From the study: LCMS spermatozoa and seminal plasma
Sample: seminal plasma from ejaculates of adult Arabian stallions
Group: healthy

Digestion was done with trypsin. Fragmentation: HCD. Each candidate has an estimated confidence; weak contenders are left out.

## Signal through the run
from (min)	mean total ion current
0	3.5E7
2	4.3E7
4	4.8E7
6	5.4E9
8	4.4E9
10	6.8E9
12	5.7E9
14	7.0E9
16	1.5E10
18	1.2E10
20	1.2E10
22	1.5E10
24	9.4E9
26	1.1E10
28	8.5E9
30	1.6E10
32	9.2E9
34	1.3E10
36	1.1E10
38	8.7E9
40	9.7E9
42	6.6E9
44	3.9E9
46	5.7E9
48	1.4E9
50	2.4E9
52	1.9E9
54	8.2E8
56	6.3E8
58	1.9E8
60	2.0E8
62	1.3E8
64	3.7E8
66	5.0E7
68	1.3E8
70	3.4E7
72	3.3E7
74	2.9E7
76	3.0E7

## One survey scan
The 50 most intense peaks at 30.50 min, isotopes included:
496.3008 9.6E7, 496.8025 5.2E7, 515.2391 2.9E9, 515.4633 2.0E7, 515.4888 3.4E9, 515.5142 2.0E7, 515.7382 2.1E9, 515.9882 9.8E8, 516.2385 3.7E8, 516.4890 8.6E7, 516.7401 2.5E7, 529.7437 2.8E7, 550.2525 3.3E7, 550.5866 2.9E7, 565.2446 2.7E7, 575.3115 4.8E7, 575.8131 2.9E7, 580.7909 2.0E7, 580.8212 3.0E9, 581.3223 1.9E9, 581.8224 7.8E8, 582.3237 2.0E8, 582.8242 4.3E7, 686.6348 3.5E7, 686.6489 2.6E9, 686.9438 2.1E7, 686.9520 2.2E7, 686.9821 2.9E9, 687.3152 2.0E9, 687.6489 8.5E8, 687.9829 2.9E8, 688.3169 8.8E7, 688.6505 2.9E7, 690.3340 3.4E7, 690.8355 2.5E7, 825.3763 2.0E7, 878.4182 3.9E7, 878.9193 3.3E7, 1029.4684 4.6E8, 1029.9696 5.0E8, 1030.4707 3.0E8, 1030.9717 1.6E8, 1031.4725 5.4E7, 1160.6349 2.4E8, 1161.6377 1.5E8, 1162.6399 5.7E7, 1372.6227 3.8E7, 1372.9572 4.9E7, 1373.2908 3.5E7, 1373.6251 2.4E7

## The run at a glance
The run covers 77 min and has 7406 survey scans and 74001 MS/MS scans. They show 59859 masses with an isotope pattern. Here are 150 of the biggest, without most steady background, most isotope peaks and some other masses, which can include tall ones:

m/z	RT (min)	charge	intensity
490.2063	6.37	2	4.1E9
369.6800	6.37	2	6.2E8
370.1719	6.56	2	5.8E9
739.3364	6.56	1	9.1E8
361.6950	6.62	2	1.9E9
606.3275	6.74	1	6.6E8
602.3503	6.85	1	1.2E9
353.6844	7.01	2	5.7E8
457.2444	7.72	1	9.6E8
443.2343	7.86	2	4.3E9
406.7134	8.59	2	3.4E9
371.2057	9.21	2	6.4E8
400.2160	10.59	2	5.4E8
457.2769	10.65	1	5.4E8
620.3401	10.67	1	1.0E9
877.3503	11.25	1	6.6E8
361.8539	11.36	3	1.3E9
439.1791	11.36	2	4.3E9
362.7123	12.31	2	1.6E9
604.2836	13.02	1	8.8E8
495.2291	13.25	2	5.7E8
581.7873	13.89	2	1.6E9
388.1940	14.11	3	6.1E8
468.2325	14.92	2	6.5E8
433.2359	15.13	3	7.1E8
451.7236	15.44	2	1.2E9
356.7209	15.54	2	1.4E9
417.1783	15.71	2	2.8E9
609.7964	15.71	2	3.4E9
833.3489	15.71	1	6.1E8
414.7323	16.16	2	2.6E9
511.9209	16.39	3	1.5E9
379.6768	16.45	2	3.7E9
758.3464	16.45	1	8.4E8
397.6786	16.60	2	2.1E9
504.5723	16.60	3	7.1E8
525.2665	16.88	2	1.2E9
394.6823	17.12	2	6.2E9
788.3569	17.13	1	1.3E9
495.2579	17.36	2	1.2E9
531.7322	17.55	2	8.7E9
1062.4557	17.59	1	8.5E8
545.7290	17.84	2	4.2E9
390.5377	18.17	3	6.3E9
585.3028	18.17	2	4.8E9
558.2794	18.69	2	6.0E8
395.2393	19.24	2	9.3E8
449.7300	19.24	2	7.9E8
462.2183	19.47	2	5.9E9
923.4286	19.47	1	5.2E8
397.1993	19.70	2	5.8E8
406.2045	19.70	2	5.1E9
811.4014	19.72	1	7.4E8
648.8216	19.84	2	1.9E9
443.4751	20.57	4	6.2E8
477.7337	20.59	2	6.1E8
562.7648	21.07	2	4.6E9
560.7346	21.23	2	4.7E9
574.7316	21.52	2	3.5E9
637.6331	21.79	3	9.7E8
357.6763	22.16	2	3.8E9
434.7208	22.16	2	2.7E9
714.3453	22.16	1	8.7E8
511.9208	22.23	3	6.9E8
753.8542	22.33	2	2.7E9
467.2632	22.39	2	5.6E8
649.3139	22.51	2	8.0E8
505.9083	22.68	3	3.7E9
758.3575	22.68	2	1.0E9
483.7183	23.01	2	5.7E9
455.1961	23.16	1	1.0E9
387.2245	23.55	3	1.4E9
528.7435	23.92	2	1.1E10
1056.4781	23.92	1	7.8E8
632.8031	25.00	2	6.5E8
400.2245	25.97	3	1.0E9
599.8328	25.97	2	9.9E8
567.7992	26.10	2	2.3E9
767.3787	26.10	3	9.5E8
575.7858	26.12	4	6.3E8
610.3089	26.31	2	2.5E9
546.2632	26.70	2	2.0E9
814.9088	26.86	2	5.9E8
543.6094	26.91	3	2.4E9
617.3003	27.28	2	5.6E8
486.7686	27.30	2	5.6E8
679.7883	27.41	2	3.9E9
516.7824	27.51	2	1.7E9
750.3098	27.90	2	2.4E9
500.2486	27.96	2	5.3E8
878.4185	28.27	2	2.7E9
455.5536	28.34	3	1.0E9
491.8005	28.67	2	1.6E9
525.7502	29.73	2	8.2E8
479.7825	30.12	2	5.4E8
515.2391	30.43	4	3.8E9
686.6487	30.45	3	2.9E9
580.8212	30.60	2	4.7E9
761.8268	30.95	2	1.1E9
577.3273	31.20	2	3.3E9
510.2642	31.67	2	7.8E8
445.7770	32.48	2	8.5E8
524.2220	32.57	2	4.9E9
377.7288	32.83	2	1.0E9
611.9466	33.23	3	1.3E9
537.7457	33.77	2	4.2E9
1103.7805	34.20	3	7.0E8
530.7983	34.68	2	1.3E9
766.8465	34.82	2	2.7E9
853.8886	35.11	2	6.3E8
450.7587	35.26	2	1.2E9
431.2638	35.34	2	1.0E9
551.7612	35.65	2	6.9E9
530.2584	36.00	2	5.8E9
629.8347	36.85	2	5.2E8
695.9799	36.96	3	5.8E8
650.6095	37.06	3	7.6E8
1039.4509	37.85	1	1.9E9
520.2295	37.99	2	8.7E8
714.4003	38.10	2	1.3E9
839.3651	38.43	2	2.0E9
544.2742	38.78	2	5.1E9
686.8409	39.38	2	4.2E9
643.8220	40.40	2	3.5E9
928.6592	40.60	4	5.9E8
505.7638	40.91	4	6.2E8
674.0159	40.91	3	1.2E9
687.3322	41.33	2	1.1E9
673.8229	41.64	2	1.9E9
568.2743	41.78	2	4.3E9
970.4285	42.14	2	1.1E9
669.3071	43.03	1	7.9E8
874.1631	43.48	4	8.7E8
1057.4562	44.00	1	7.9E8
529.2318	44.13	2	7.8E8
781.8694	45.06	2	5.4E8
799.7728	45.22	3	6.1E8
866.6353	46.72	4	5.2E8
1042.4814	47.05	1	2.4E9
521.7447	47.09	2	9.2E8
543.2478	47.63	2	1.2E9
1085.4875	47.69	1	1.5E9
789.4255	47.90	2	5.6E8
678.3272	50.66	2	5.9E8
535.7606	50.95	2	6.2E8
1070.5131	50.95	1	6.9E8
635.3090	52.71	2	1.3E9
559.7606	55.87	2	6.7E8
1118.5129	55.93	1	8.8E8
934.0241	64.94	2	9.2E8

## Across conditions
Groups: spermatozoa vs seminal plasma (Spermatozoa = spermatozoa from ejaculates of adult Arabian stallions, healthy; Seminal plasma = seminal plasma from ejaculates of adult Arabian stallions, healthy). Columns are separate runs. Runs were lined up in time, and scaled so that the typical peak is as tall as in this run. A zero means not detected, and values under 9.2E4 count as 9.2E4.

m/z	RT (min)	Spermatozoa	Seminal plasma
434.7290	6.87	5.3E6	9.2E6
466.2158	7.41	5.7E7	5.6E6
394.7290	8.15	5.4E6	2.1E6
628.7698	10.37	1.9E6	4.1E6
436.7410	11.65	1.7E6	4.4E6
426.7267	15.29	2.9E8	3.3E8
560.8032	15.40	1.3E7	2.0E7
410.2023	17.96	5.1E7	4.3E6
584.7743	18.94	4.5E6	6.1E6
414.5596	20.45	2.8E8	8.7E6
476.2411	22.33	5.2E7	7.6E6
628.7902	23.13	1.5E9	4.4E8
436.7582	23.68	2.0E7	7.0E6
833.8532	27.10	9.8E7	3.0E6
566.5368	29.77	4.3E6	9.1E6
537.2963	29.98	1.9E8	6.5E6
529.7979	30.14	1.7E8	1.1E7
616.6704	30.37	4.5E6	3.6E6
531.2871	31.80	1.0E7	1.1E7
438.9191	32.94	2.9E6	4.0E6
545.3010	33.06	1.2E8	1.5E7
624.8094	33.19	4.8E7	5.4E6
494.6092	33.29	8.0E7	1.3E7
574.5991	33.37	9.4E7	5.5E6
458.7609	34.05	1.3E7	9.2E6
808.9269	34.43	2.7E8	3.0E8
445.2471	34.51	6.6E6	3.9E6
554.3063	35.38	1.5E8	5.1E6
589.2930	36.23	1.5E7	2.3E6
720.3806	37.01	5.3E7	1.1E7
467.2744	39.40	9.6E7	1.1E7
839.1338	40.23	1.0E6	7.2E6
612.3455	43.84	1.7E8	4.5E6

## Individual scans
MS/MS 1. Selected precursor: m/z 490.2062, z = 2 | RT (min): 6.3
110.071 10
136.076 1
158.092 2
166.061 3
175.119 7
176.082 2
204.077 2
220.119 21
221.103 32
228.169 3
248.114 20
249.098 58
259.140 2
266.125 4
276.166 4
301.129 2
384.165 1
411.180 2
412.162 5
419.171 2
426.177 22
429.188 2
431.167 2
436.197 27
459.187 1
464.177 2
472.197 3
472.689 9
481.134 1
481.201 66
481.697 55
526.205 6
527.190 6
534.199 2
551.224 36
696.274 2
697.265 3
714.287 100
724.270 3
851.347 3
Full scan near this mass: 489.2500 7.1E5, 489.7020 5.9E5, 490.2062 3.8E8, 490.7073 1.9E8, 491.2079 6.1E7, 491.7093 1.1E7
Peak identities: 175.119: y1 | 276.166: y2 | 436.197: y3 | 551.224: y4 | 714.287: y5 | 851.347: y6 | 426.177: y6++ | 266.125: b2 | 429.188: b3 | 158.092: y1-NH3 | 259.140: y2-NH3 | 419.171: y3-NH3 | 534.199: y4-NH3 | 696.274: y5-H2O | 697.265: y5-NH3 | 248.114: b2-H2O | 249.098: b2-NH3 | 411.180: b3-H2O | 412.162: b3-NH3 | 526.205: b4-H2O | 527.190: b4-NH3 | 481.201: prec-H2O++ | 481.697: prec-NH3++ | 301.129: internal HY | 110.071: imm. H | 136.076: imm. Y
Top hit: QHYDC(+57.02)TR
Confidence in the match: secure, 99%

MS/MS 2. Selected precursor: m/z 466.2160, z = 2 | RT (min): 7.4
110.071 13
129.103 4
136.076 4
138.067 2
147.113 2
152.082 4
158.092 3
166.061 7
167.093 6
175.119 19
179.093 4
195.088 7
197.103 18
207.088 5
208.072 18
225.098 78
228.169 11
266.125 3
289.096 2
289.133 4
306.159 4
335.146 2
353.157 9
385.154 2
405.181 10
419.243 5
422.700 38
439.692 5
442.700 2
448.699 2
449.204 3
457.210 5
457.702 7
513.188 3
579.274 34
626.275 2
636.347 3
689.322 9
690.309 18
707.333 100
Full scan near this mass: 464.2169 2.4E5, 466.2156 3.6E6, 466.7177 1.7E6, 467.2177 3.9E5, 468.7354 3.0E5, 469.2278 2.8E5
Peak identities: 175.119: y1 | 306.159: y2 | 419.243: y3 | 579.274: y4 | 707.333: y5 | 422.700: y6++ | 225.098: b2 | 353.157: b3 | 513.188: b4 | 626.275: b5 | 158.092: y1-NH3 | 289.133: y2-NH3 | 690.309: y5-NH3 | 207.088: b2-H2O | 335.146: b3-H2O | 197.103: a2 | 457.210: prec-H2O++ | 457.702: prec-NH3++ | 266.125: internal HQ | 289.096: internal QC(+57.02) | 110.071: imm. H
Top hit: SHQC(+57.02)LMR
Confidence in the match: secure, 99%

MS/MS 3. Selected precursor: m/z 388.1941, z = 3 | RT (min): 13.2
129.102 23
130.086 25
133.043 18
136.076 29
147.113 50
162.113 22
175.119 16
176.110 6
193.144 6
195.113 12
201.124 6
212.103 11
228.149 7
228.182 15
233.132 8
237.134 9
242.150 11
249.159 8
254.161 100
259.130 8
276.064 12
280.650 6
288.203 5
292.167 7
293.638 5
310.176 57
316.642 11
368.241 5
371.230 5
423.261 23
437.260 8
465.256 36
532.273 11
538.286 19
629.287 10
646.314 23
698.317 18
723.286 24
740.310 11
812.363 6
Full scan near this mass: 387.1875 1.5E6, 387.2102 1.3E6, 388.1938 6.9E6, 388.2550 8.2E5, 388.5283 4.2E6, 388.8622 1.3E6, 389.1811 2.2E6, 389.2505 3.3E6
Peak identities: 147.113: y1 | 310.176: y2 | 423.261: y3 | 538.286: y4 | 698.317: y5 | 812.363: y6 | 254.161: b2 | 176.110: b3++ | 465.256: b4 | 233.132: b4++ | 740.310: b6 | 129.102: y1-H2O | 130.086: y1-NH3 | 292.167: y2-H2O | 237.134: b2-NH3 | 723.286: b6-NH3 | 437.260: a4 | 195.113: internal PP | 212.103: internal PN | 276.064: internal C(+57.02)D | 133.043: imm. C(cam) | 136.076: imm. Y
Top hit: RPPNC(+57.02)DIYK
Confidence in the match: secure, 99%

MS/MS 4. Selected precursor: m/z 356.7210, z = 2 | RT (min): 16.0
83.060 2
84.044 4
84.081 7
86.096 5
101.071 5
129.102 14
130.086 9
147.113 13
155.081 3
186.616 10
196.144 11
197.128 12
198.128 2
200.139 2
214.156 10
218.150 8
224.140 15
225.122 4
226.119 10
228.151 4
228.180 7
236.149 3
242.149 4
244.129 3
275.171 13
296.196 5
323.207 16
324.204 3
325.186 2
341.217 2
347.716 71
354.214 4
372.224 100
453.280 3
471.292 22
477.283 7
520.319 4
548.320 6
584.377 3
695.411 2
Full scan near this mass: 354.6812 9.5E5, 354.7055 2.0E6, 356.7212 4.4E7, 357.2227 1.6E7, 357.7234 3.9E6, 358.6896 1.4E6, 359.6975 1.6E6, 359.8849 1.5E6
Peak identities: 147.113: y1 | 218.150: y2 | 275.171: y3 | 372.224: y4 | 186.616: y4++ | 471.292: y5 | 236.149: y5++ | 584.377: y6 | 242.149: b2 | 341.217: b3 | 129.102: y1-H2O | 130.086: y1-NH3 | 200.139: y2-H2O | 354.214: y4-H2O | 224.140: b2-H2O | 225.122: b2-NH3 | 323.207: b3-H2O | 477.283: b5-H2O | 548.320: b6-H2O | 101.071: a1 | 214.156: a2 | 347.716: prec-H2O++ | 155.081: internal PG | 197.128: internal VP | 226.119: internal PGA | 325.186: internal VPGA | 84.044: imm. Q-NH3 | 84.081: imm. K-NH3 | 86.096: imm. L/I
Top hit: QLVPGAK
Confidence in the match: secure, 99%

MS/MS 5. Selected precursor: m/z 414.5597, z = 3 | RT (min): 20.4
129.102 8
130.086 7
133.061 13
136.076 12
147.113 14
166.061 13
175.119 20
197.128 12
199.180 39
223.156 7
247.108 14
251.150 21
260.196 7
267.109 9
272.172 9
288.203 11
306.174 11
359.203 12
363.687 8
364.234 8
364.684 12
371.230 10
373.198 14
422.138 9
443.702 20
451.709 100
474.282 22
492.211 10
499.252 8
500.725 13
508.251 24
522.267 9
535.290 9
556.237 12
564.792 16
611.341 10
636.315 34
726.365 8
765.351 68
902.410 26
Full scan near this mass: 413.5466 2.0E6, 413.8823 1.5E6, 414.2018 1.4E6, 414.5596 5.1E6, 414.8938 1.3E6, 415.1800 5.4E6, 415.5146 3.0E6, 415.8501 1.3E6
Peak identities: 175.119: y1 | 272.172: y2 | 359.203: y3 | 522.267: y4 | 636.315: y5 | 765.351: y6 | 902.410: y7 | 451.709: y7++ | 508.251: y8++ | 564.792: y9++ | 199.180: a2 | 223.156: internal IH-CO | 251.150: internal IH | 267.109: internal HE | 364.234: internal IIH | 136.076: imm. Y
Top hit: IIIHENYSPR
Confidence in the match: secure, 99%

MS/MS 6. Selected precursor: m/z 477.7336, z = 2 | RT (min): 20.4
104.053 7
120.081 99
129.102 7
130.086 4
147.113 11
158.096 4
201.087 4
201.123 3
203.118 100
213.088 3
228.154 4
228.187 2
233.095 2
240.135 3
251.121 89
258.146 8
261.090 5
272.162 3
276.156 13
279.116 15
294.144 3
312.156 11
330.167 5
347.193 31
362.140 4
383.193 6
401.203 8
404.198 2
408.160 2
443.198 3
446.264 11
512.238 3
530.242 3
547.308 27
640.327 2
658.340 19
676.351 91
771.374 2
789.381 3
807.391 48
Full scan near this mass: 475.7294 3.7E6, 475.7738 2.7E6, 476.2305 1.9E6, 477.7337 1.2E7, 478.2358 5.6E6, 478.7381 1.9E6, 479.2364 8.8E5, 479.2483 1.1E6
Peak identities: 147.113: y1 | 276.156: y2 | 347.193: y3 | 446.264: y4 | 547.308: y5 | 676.351: y6 | 807.391: y7 | 404.198: y7++ | 279.116: b2 | 408.160: b3 | 129.102: y1-H2O | 130.086: y1-NH3 | 258.146: y2-H2O | 330.167: y3-NH3 | 658.340: y6-H2O | 789.381: y7-H2O | 251.121: a2 | 201.087: internal AE | 201.123: internal TV | 233.095: internal ME-CO | 261.090: internal ME | 272.162: internal TVA | 362.140: internal MET | 401.203: internal ETVA | 104.053: imm. M | 120.081: imm. F
Top hit: FMETVAEK
Confidence in the match: secure, 99%

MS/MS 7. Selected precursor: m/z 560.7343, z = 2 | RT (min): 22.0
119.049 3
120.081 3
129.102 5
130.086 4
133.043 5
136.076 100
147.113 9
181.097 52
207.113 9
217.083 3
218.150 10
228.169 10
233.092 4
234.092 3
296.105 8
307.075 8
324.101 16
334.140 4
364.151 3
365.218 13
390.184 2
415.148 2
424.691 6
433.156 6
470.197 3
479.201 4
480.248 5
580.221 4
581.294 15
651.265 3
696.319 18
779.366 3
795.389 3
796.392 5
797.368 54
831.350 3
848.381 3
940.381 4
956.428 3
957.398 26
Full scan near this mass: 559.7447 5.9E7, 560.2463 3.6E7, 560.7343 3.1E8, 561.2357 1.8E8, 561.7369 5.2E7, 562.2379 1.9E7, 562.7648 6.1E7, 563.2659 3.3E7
Peak identities: 147.113: y1 | 218.150: y2 | 365.218: y3 | 480.248: y4 | 581.294: y5 | 696.319: y6 | 797.368: y7 | 957.398: y8 | 479.201: y8++ | 324.101: b2 | 129.102: y1-H2O | 130.086: y1-NH3 | 390.184: y7-H2O++ | 470.197: y8-H2O++ | 296.105: a2 | 217.083: internal TD | 334.140: internal DFA | 364.151: internal TDF | 433.156: internal TDTD | 120.081: imm. F | 133.043: imm. C(cam) | 136.076: imm. Y
Top hit: YC(+57.02)TDTDFAK
Confidence in the match: secure, 99%

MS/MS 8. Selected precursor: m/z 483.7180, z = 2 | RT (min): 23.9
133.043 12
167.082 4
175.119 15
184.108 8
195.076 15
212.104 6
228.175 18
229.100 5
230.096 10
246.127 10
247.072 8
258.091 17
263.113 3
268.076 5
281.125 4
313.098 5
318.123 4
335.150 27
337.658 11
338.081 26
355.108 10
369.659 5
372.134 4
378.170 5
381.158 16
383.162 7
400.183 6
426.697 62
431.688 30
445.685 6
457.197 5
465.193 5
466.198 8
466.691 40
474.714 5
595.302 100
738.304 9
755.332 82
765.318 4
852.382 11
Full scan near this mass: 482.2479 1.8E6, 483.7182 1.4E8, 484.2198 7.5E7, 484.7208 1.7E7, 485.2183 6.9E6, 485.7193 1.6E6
Peak identities: 175.119: y1 | 335.150: y2 | 595.302: y4 | 755.332: y5 | 378.170: y5++ | 852.382: y6 | 426.697: y6++ | 212.104: b2 | 372.134: b3 | 318.123: y2-NH3 | 465.193: y3-NH3 | 738.304: y5-NH3 | 369.659: y5-NH3++ | 195.076: b2-NH3 | 355.108: b3-NH3 | 184.108: a2 | 474.714: prec-H2O++ | 230.096: internal PC(+57.02)-CO | 258.091: internal PC(+57.02) | 133.043: imm. C(cam)
Top hit: NPC(+57.02)IFC(+57.02)R
Confidence in the match: secure, 99%

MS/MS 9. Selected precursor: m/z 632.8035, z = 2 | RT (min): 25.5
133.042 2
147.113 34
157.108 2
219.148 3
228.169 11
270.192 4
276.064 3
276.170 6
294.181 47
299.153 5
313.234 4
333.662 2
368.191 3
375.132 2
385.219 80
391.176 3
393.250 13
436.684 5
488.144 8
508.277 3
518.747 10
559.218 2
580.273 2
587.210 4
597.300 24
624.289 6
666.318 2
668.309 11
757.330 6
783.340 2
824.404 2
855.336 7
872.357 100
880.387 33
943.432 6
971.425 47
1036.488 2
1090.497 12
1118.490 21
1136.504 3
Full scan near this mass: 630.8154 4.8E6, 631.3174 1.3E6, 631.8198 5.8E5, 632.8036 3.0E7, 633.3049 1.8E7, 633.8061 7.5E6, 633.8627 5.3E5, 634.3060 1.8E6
Peak identities: 147.113: y1 | 294.181: y2 | 393.250: y3 | 508.277: y4 | 668.309: y5 | 783.340: y6 | 880.387: y7 | 270.192: b2 | 385.219: b3 | 597.300: b5 | 299.153: b5++ | 757.330: b6 | 872.357: b7 | 436.684: b7++ | 971.425: b8 | 1118.490: b9 | 276.170: y2-H2O | 1090.497: y9-H2O | 368.191: b3-NH3 | 580.273: b5-NH3 | 855.336: b7-NH3 | 943.432: a8 | 624.289: prec-NH3++ | 276.064: internal DC(+57.02) | 375.132: internal C(+57.02)DV | 488.144: internal DPDC(+57.02) | 587.210: internal PDC(+57.02)DV | 133.042: imm. C(cam)
Top hit: RIDPDC(+57.02)DVFK
Confidence in the match: secure, 99%

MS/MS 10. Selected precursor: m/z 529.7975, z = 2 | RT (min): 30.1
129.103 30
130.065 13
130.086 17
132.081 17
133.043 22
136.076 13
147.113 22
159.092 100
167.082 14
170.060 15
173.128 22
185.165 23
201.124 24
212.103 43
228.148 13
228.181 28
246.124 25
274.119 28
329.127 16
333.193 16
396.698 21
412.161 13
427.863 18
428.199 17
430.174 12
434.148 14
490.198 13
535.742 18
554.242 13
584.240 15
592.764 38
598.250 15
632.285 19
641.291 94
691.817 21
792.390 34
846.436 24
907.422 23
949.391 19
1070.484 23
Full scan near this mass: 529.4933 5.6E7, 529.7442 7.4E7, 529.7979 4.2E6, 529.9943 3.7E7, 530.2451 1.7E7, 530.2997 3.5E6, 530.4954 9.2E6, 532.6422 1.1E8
Peak identities: 147.113: y1 | 846.436: y8 | 129.103: y1-H2O | 130.086: y1-NH3 | 185.165: a2
Top hit: IVGSPDFPVK
Confidence in the match: uncertain, 60%
Runners-up: something unlisted (uncertain, 40%)

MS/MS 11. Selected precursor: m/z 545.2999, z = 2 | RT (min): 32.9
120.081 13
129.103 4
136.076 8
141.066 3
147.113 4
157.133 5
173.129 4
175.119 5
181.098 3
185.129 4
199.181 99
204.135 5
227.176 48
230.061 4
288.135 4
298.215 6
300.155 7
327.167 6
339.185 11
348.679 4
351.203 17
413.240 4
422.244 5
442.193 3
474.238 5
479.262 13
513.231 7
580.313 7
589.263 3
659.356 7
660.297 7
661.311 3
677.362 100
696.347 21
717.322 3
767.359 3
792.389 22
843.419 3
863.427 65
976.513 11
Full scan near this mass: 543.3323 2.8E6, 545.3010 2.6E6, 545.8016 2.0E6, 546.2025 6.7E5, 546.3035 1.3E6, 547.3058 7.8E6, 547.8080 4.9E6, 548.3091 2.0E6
Peak identities: 147.113: y1 | 204.135: y2 | 351.203: y3 | 422.244: y4 | 479.262: y5 | 580.313: y6 | 677.362: y7 | 339.185: y7++ | 792.389: y8 | 863.427: y9 | 976.513: y10 | 227.176: b2 | 298.215: b3 | 413.240: b4 | 129.103: y1-H2O | 659.356: y7-H2O | 199.181: a2 | 157.133: internal LA-CO | 185.129: internal LA | 300.155: internal LAD | 327.167: internal PTGA | 474.238: internal PTGAF | 120.081: imm. F
Top hit: LLADPTGAFGK
Confidence in the match: secure, 99%

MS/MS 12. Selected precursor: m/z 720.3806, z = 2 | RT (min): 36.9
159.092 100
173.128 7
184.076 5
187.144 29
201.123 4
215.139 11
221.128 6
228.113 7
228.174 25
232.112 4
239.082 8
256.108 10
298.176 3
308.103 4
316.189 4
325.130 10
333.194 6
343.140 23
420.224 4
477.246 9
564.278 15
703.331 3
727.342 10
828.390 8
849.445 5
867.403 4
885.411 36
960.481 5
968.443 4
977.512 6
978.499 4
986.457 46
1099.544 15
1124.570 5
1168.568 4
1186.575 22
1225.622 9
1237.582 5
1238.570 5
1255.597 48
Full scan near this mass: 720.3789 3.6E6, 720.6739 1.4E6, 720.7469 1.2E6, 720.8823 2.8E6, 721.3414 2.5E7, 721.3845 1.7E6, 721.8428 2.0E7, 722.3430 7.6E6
Peak identities: 849.445: y7 | 977.512: y8 | 1124.570: y9 | 1225.622: y10 | 215.139: b2 | 316.189: b3 | 960.481: y8-NH3 | 298.176: b3-H2O | 187.144: a2
Top hit: TITFQQFQEAVK
Confidence in the match: probable, 90%

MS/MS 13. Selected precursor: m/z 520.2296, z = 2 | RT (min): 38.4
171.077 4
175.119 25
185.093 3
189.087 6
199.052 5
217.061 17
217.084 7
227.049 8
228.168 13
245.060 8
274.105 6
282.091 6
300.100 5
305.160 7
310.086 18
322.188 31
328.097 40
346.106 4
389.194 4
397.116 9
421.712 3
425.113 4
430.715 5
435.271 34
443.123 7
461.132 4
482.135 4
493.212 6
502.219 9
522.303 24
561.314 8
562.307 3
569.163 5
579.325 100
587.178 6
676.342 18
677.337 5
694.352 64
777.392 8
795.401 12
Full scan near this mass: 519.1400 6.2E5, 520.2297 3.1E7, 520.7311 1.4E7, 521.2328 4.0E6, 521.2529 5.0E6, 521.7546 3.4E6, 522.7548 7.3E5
Peak identities: 175.119: y1 | 322.188: y2 | 435.271: y3 | 522.303: y4 | 579.325: y5 | 694.352: y6 | 795.401: y7 | 245.060: b2 | 346.106: b3 | 461.132: b4 | 305.160: y2-NH3 | 561.314: y5-H2O | 676.342: y6-H2O | 777.392: y7-H2O | 389.194: y7-H2O++ | 227.049: b2-H2O | 328.097: b3-H2O | 443.123: b4-H2O | 587.178: b6-H2O | 189.087: internal TD-CO | 217.084: internal TD | 274.105: internal TDG
Top hit: C(+39.99)TTDGSLFR
Confidence in the match: favoured, 75%
Runners-up: something unlisted (outside chance, 25%)

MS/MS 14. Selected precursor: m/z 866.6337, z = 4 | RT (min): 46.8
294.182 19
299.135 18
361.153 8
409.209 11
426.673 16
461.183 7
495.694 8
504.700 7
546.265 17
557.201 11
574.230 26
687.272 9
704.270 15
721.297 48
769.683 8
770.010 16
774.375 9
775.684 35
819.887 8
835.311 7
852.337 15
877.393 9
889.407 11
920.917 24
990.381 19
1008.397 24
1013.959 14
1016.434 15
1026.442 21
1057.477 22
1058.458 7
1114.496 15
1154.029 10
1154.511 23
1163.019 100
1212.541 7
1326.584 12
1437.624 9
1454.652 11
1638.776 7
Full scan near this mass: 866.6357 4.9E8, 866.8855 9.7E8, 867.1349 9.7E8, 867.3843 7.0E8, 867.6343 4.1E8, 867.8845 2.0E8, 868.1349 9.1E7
Peak identities: 294.182: y2 | 409.209: y3 | 546.265: y4 | 774.375: y6 | 889.407: y7 | 1212.541: y9 | 1326.584: y10 | 1454.652: y11 | 1638.776: y13 | 819.887: y13++ | 877.393: y14++ | 920.917: y15++ | 1013.959: y16++ | 1057.477: y17++ | 1114.496: y18++ | 1163.019: y19++ | 775.684: y19+++ | 574.230: b5 | 721.297: b6 | 852.337: b7 | 1437.624: b13 | 1154.511: y19-NH3++ | 557.201: b5-NH3 | 704.270: b6-NH3 | 835.311: b7-NH3 | 1008.397: b9-H2O | 299.135: internal PNS | 361.153: internal SWS | 687.272: internal PNSWSD
Top hit: C(+57.02)GENLFMSSIPNSWSDAIQNWHDEVHDFK
Confidence in the match: secure, 99%

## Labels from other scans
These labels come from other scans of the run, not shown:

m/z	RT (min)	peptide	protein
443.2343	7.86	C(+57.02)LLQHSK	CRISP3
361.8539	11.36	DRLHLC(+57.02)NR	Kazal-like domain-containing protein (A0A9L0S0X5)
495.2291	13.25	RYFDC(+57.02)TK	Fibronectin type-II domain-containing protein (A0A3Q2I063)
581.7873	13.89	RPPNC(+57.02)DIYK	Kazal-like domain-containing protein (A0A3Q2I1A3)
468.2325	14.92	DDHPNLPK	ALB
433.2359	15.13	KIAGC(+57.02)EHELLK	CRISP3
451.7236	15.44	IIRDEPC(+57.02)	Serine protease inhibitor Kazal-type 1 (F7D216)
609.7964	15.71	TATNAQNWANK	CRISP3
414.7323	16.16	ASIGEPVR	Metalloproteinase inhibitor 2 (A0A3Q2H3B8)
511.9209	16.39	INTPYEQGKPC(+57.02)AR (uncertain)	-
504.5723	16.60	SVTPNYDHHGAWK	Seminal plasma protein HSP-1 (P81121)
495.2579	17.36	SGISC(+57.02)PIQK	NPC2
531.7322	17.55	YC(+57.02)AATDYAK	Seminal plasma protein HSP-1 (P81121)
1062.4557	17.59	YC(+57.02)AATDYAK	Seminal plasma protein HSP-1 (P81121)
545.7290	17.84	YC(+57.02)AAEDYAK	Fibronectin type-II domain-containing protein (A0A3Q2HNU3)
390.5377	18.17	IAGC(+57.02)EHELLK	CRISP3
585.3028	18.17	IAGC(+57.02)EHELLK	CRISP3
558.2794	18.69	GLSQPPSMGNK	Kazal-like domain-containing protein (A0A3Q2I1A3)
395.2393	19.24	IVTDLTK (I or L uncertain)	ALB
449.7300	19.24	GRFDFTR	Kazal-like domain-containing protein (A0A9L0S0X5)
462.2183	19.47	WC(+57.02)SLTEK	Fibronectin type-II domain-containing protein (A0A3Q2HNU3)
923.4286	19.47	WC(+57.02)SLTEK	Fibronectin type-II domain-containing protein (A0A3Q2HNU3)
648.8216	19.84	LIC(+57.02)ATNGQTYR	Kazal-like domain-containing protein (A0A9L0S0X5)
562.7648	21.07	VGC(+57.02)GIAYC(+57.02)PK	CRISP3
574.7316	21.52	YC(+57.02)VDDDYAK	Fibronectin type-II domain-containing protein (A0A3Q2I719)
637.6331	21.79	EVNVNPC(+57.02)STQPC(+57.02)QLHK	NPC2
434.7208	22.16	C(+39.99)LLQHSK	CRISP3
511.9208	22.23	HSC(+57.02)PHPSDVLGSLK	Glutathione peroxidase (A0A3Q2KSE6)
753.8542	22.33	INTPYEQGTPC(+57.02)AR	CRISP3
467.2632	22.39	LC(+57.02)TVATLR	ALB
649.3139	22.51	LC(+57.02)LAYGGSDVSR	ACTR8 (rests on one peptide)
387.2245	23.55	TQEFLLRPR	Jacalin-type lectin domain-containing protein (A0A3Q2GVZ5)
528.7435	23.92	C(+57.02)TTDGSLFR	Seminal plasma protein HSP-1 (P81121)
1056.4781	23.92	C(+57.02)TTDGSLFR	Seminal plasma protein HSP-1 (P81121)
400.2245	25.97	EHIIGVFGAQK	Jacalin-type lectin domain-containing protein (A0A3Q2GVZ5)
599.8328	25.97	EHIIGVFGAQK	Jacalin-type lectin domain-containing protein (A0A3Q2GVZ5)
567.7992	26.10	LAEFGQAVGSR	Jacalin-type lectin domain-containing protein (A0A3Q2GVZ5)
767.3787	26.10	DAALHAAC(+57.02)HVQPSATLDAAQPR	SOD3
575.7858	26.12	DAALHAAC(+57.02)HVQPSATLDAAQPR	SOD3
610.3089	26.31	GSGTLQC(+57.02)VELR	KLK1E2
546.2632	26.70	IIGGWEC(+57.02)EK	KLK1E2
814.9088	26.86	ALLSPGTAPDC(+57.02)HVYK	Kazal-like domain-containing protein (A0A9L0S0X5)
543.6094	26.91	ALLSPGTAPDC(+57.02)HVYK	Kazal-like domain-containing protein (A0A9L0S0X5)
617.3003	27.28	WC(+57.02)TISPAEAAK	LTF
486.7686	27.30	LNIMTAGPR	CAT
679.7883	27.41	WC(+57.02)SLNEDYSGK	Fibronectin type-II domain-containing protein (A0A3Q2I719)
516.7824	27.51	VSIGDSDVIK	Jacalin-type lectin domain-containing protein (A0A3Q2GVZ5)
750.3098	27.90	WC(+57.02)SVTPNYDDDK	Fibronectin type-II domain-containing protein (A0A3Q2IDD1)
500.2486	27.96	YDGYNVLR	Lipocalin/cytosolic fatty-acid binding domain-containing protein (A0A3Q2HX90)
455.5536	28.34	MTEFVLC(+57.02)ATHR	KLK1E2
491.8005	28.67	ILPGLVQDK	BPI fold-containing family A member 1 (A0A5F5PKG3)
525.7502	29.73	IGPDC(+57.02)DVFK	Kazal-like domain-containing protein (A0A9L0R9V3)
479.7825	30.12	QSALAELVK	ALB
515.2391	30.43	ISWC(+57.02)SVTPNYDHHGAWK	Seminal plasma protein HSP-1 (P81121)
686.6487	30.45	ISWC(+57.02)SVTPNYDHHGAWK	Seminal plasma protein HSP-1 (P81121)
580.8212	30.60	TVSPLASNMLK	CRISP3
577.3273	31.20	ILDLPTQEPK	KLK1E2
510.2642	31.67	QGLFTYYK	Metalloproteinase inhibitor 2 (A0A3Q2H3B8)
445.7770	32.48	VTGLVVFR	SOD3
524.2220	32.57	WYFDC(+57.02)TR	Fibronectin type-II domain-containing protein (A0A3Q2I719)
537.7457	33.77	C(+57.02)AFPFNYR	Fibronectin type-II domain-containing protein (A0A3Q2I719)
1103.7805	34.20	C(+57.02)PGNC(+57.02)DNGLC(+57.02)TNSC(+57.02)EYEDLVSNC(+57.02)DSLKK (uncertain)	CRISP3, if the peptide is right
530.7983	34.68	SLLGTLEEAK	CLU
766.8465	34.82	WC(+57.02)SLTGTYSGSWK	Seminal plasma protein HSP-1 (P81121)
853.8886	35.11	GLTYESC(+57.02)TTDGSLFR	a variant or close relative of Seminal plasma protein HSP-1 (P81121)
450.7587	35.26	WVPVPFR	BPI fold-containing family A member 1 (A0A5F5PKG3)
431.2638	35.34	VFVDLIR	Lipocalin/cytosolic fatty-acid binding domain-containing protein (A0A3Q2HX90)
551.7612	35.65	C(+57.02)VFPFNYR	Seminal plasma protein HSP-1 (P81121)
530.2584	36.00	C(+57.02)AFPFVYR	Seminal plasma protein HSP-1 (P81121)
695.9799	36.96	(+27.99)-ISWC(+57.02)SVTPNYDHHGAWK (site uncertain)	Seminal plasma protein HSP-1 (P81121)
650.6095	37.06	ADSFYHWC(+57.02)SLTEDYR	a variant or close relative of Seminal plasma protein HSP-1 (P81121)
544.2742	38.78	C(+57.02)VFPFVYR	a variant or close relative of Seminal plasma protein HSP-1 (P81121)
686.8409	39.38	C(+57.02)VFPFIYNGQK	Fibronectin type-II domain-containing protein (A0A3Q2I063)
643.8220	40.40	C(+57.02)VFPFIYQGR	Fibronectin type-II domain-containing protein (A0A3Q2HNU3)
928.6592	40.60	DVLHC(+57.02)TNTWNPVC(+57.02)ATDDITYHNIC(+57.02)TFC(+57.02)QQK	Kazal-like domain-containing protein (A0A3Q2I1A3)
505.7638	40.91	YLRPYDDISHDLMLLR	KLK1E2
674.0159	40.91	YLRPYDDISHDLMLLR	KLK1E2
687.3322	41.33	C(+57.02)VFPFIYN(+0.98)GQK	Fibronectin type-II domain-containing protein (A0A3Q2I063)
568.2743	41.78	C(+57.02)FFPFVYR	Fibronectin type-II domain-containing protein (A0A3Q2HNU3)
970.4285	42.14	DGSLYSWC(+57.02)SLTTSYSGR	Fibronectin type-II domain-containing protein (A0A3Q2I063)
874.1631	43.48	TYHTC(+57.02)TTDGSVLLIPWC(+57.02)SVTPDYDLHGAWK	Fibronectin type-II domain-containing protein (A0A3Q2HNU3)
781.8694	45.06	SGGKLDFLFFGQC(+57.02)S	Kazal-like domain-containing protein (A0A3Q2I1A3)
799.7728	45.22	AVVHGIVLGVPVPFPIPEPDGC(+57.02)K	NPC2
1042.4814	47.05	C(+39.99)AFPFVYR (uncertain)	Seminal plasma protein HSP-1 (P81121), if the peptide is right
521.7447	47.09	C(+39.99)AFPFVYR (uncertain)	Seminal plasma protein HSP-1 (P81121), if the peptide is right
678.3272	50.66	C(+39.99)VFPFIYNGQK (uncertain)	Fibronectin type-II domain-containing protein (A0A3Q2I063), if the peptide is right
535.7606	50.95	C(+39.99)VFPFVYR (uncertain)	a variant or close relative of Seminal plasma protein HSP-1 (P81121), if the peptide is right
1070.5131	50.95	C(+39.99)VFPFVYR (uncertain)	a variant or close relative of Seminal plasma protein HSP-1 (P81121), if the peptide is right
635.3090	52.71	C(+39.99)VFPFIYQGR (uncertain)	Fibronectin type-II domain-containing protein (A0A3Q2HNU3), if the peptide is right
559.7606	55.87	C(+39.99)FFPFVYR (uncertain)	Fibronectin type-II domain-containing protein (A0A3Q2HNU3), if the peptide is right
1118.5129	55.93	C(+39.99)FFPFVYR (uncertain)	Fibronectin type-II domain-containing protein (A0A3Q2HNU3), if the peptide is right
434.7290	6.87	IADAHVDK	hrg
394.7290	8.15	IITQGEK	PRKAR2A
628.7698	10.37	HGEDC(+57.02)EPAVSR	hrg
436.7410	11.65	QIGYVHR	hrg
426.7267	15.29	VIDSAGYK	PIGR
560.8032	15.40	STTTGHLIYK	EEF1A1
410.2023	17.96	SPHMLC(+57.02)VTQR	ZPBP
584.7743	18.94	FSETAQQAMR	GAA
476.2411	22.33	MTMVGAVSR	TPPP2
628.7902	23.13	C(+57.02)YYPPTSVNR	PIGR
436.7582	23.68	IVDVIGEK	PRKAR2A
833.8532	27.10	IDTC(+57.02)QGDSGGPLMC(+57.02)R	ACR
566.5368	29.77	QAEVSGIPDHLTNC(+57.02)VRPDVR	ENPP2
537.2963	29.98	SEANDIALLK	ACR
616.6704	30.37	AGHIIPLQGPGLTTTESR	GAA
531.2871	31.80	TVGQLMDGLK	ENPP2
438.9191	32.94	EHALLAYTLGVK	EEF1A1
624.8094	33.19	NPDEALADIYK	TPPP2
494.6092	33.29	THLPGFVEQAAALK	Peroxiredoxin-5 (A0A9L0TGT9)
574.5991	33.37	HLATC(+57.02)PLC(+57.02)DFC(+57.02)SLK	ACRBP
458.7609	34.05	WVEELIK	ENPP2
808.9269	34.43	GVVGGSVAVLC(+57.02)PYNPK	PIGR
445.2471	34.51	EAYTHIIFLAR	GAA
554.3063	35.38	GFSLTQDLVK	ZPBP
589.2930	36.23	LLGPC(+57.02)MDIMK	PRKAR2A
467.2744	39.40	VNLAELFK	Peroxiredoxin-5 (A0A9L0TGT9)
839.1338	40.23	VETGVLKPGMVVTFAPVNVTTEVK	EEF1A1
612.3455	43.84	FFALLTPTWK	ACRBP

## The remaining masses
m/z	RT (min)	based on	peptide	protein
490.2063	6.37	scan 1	QHYDC(+57.02)TR	Fibronectin type-II domain-containing protein (A0A3Q2HNU3)
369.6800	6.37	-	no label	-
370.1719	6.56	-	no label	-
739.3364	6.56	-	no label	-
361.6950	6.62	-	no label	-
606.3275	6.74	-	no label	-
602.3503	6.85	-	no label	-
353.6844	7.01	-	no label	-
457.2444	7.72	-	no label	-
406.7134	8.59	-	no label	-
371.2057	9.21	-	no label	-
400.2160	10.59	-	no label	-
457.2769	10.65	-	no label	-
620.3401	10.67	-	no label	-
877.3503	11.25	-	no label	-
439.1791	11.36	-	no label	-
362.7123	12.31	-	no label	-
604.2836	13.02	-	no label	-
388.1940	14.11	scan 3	RPPNC(+57.02)DIYK	Kazal-like domain-containing protein (A0A3Q2I1A3)
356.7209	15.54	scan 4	QLVPGAK	SOD3
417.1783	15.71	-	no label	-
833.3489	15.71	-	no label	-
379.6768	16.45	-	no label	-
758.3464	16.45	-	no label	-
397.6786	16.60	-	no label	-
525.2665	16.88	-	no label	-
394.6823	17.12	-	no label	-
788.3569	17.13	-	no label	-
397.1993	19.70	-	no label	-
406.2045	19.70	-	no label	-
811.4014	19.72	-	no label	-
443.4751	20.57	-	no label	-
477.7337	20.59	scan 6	FMETVAEK	CLU
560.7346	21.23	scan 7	YC(+57.02)TDTDFAK	Fibronectin type-II domain-containing protein (A0A3Q2I063)
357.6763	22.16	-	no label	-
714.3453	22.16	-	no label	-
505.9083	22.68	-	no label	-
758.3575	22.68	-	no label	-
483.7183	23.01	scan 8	NPC(+57.02)IFC(+57.02)R	Kazal-like domain-containing protein (A0A9L0S0X5)
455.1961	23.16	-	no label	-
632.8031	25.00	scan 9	RIDPDC(+57.02)DVFK	Kazal-like domain-containing protein (A0A3Q2LLY5)
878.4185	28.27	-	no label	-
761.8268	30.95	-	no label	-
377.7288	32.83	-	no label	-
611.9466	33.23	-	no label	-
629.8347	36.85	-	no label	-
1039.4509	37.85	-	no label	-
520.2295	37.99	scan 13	C(+39.99)TTDGSLFR (uncertain)	Seminal plasma protein HSP-1 (P81121), if the peptide is right
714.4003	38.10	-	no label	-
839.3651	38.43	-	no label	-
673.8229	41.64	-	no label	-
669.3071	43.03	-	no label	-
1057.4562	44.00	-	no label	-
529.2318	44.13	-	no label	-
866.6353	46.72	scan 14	C(+57.02)GENLFMSSIPNSWSDAIQNWHDEVHDFK	CRISP3
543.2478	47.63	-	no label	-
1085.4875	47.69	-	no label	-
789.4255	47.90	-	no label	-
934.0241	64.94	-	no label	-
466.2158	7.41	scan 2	SHQC(+57.02)LMR	ACRBP
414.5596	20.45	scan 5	IIIHENYSPR	ACR
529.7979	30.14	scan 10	IVGSPDFPVK (uncertain)	ZPBP, if the peptide is right
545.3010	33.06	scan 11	LLADPTGAFGK	Peroxiredoxin-5 (A0A9L0TGT9)
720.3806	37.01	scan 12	TITFQQFQEAVK	TPPP2

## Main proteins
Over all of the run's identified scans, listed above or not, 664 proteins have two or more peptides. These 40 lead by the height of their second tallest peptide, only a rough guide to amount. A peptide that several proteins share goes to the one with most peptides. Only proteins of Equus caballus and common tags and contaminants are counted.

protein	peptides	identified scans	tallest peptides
Seminal plasma protein HSP-1 (P81121)	41	742	1.1E10 8.7E9 6.9E9
Cysteine-rich secretory protein 3 (CRISP3, O19010)	62	614	6.3E9 4.7E9 4.6E9
Fibronectin type-II domain-containing protein (LOC100070087, A0A3Q2HNU3)	26	426	5.9E9 4.3E9 4.2E9
Fibronectin type-II domain-containing protein (A0A3Q2I063)	19	283	4.7E9 4.2E9 1.1E9
Fibronectin type-II domain-containing protein (A0A3Q2I719)	19	241	4.9E9 4.2E9 3.9E9
Kallikrein-1E2 (KLK1E2, Q6H321)	24	275	3.3E9 2.5E9 2.0E9
Kazal-like domain-containing protein (LOC102149479, A0A9L0S0X5)	20	159	5.7E9 2.4E9 1.9E9
Jacalin-type lectin domain-containing protein (A0A3Q2GVZ5)	9	82	2.3E9 1.7E9 1.4E9
BPI fold-containing family A member 1 (A0A5F5PKG3)	5	15	1.6E9 1.2E9 3.6E8
NPC intracellular cholesterol transporter 2 (NPC2, F7CIW5)	16	93	1.2E9 9.7E8 6.1E8
Superoxide dismutase [Cu-Zn] (SOD3, A0A9L0SUY6)	28	141	1.4E9 9.5E8 8.5E8
Metalloproteinase inhibitor 2 (A0A3Q2H3B8)	16	95	2.6E9 7.8E8 4.2E8
Albumin (ALB, P35747)	61	373	9.3E8 7.7E8 6.5E8
Clusterin (CLU, Q29482)	37	205	1.3E9 6.1E8 5.0E8
Kazal-like domain-containing protein (LOC106781590, A0A3Q2I1A3)	29	253	1.6E9 6.0E8 5.9E8
Lipocalin/cytosolic fatty-acid binding domain-containing protein (LOC111770574, A0A3Q2HX90)	24	150	1.0E9 5.3E8 5.1E8
Serine protease inhibitor Kazal-type 1 (F7D216)	9	32	1.2E9 4.7E8 3.1E8
Glutathione peroxidase (A0A3Q2KSE6)	12	89	6.9E8 4.5E8 4.2E8
Kazal-like domain-containing protein (A0A3Q2LLY5)	7	46	6.5E8 4.1E8 1.2E8
Lactotransferrin (LTF, O77811)	59	364	5.6E8 3.5E8 3.3E8
Polymeric immunoglobulin receptor (PIGR, A0A9L0T780)	36	202	4.4E8 3.3E8 3.0E8
Seminal plasma protein 2 (spneu, Q70GG4)	12	45	2.9E8 2.9E8 2.6E8
Prostaglandin-H2 D-isomerase (PTGDS, O97921)	5	30	4.0E8 2.7E8 2.0E8
Ig-like domain-containing protein (H9GZV1)	25	105	3.7E8 2.6E8 1.1E8
Lipocalin 2 (LCN2, A0A9L0SLH9)	20	96	3.5E8 2.5E8 1.9E8
Phospholipase A2 (PLA2G10, F6YIJ4)	9	71	3.2E8 2.4E8 2.2E8
Ig-like domain-containing protein (H9GZT5)	18	60	3.8E8 2.3E8 1.3E8
Catalase (CAT, F7D854)	42	184	5.6E8 2.1E8 2.0E8
Cystatin C (CST3, A0A3Q2I5T2)	15	103	1.8E8 1.8E8 7.4E7
Kazal-like domain-containing protein (A0A9L0R9V3)	6	27	8.2E8 1.7E8 1.1E8
Immmunoglobulin lambda light chain variable region (IGL, A0A0A1E470)	11	49	2.4E8 1.5E8 1.1E8
Lipocalin 15 (LCN15, A0A9L0R8M7)	13	66	1.5E8 1.2E8 9.0E7
Folate receptor beta (FOLR2, A0A3Q2LMS3)	18	63	2.3E8 1.1E8 1.0E8
Jacalin-type lectin domain-containing protein (A0A3Q2GSZ5)	9	21	2.0E8 1.1E8 1.1E8
Joining chain of multimeric IgA and IgM (A0A9L0RV55)	5	17	1.1E8 1.1E8 9.7E7
CUB domain-containing protein (F6YF43)	7	24	2.1E8 9.8E7 3.9E7
Sulfhydryl oxidase (QSOX1, A0A9L0S1K0)	33	109	2.7E8 9.7E7 9.2E7
Aminopeptidase (LOC111767504, A0A3Q2KXH2)	34	91	1.5E8 9.7E7 8.5E7
Carboxylic ester hydrolase (CES5A, F7C7A8)	21	55	9.8E7 9.2E7 4.9E7
Actin, cytoplasmic 1 (ACTB, P60708)	22	69	1.3E8 8.7E7 8.2E7

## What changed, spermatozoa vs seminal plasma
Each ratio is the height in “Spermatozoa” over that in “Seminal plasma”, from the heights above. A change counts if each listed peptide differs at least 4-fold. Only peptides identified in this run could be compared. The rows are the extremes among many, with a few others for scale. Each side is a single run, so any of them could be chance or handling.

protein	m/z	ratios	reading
Acrosin (ACR, F6ZRT9)	414.5596, 537.2963, 833.8532	32, 29, 33	more in Spermatozoa
Acrosin-binding protein (ACRBP, A0A9L0R2I4)	466.2158, 574.5991, 612.3455	10, 17, 38	more in Spermatozoa
Zona pellucida binding protein (ZPBP, A0A3Q2GWC0)	529.7979, 554.3063, 410.2023	15, 29, 12	more in Spermatozoa
Peroxiredoxin-5 (A0A9L0TGT9)	545.3010, 494.6092, 467.2744	8, 6.2, 8.7	more in Spermatozoa
Tubulin polymerization promoting protein family member 2 (TPPP2, A0A9L0TT02)	720.3806, 476.2411, 624.8094	4.8, 6.8, 8.9	more in Spermatozoa
cAMP-dependent protein kinase type II-alpha regulatory subunit (PRKAR2A, A0A3Q2GUY5)	436.7582, 589.2930, 394.7290	2.9, 6.5, 2.6	not clearly different
Lysosomal alpha-glucosidase (GAA, F6W5W1)	584.7743, 445.2471, 616.6704	0.74, 1.7, 1.2	not clearly different
Autotaxin (ENPP2, A0A3Q2HYR4)	531.2871, 458.7609, 566.5368	0.91, 1.4, 0.47	not clearly different
Polymeric immunoglobulin receptor (PIGR, A0A9L0T780)	628.7902, 426.7267, 808.9269	3.4, 0.88, 0.9	not clearly different
Elongation factor 1-alpha 1 (EEF1A1, A2Q0Z0)	560.8032, 839.1338, 438.9191	0.65, 0.14, 0.72	not clearly different
Histidine-rich glycoprotein (hrg, A0A915VF08)	434.7290, 436.7410, 628.7698	0.58, 0.39, 0.46	not clearly different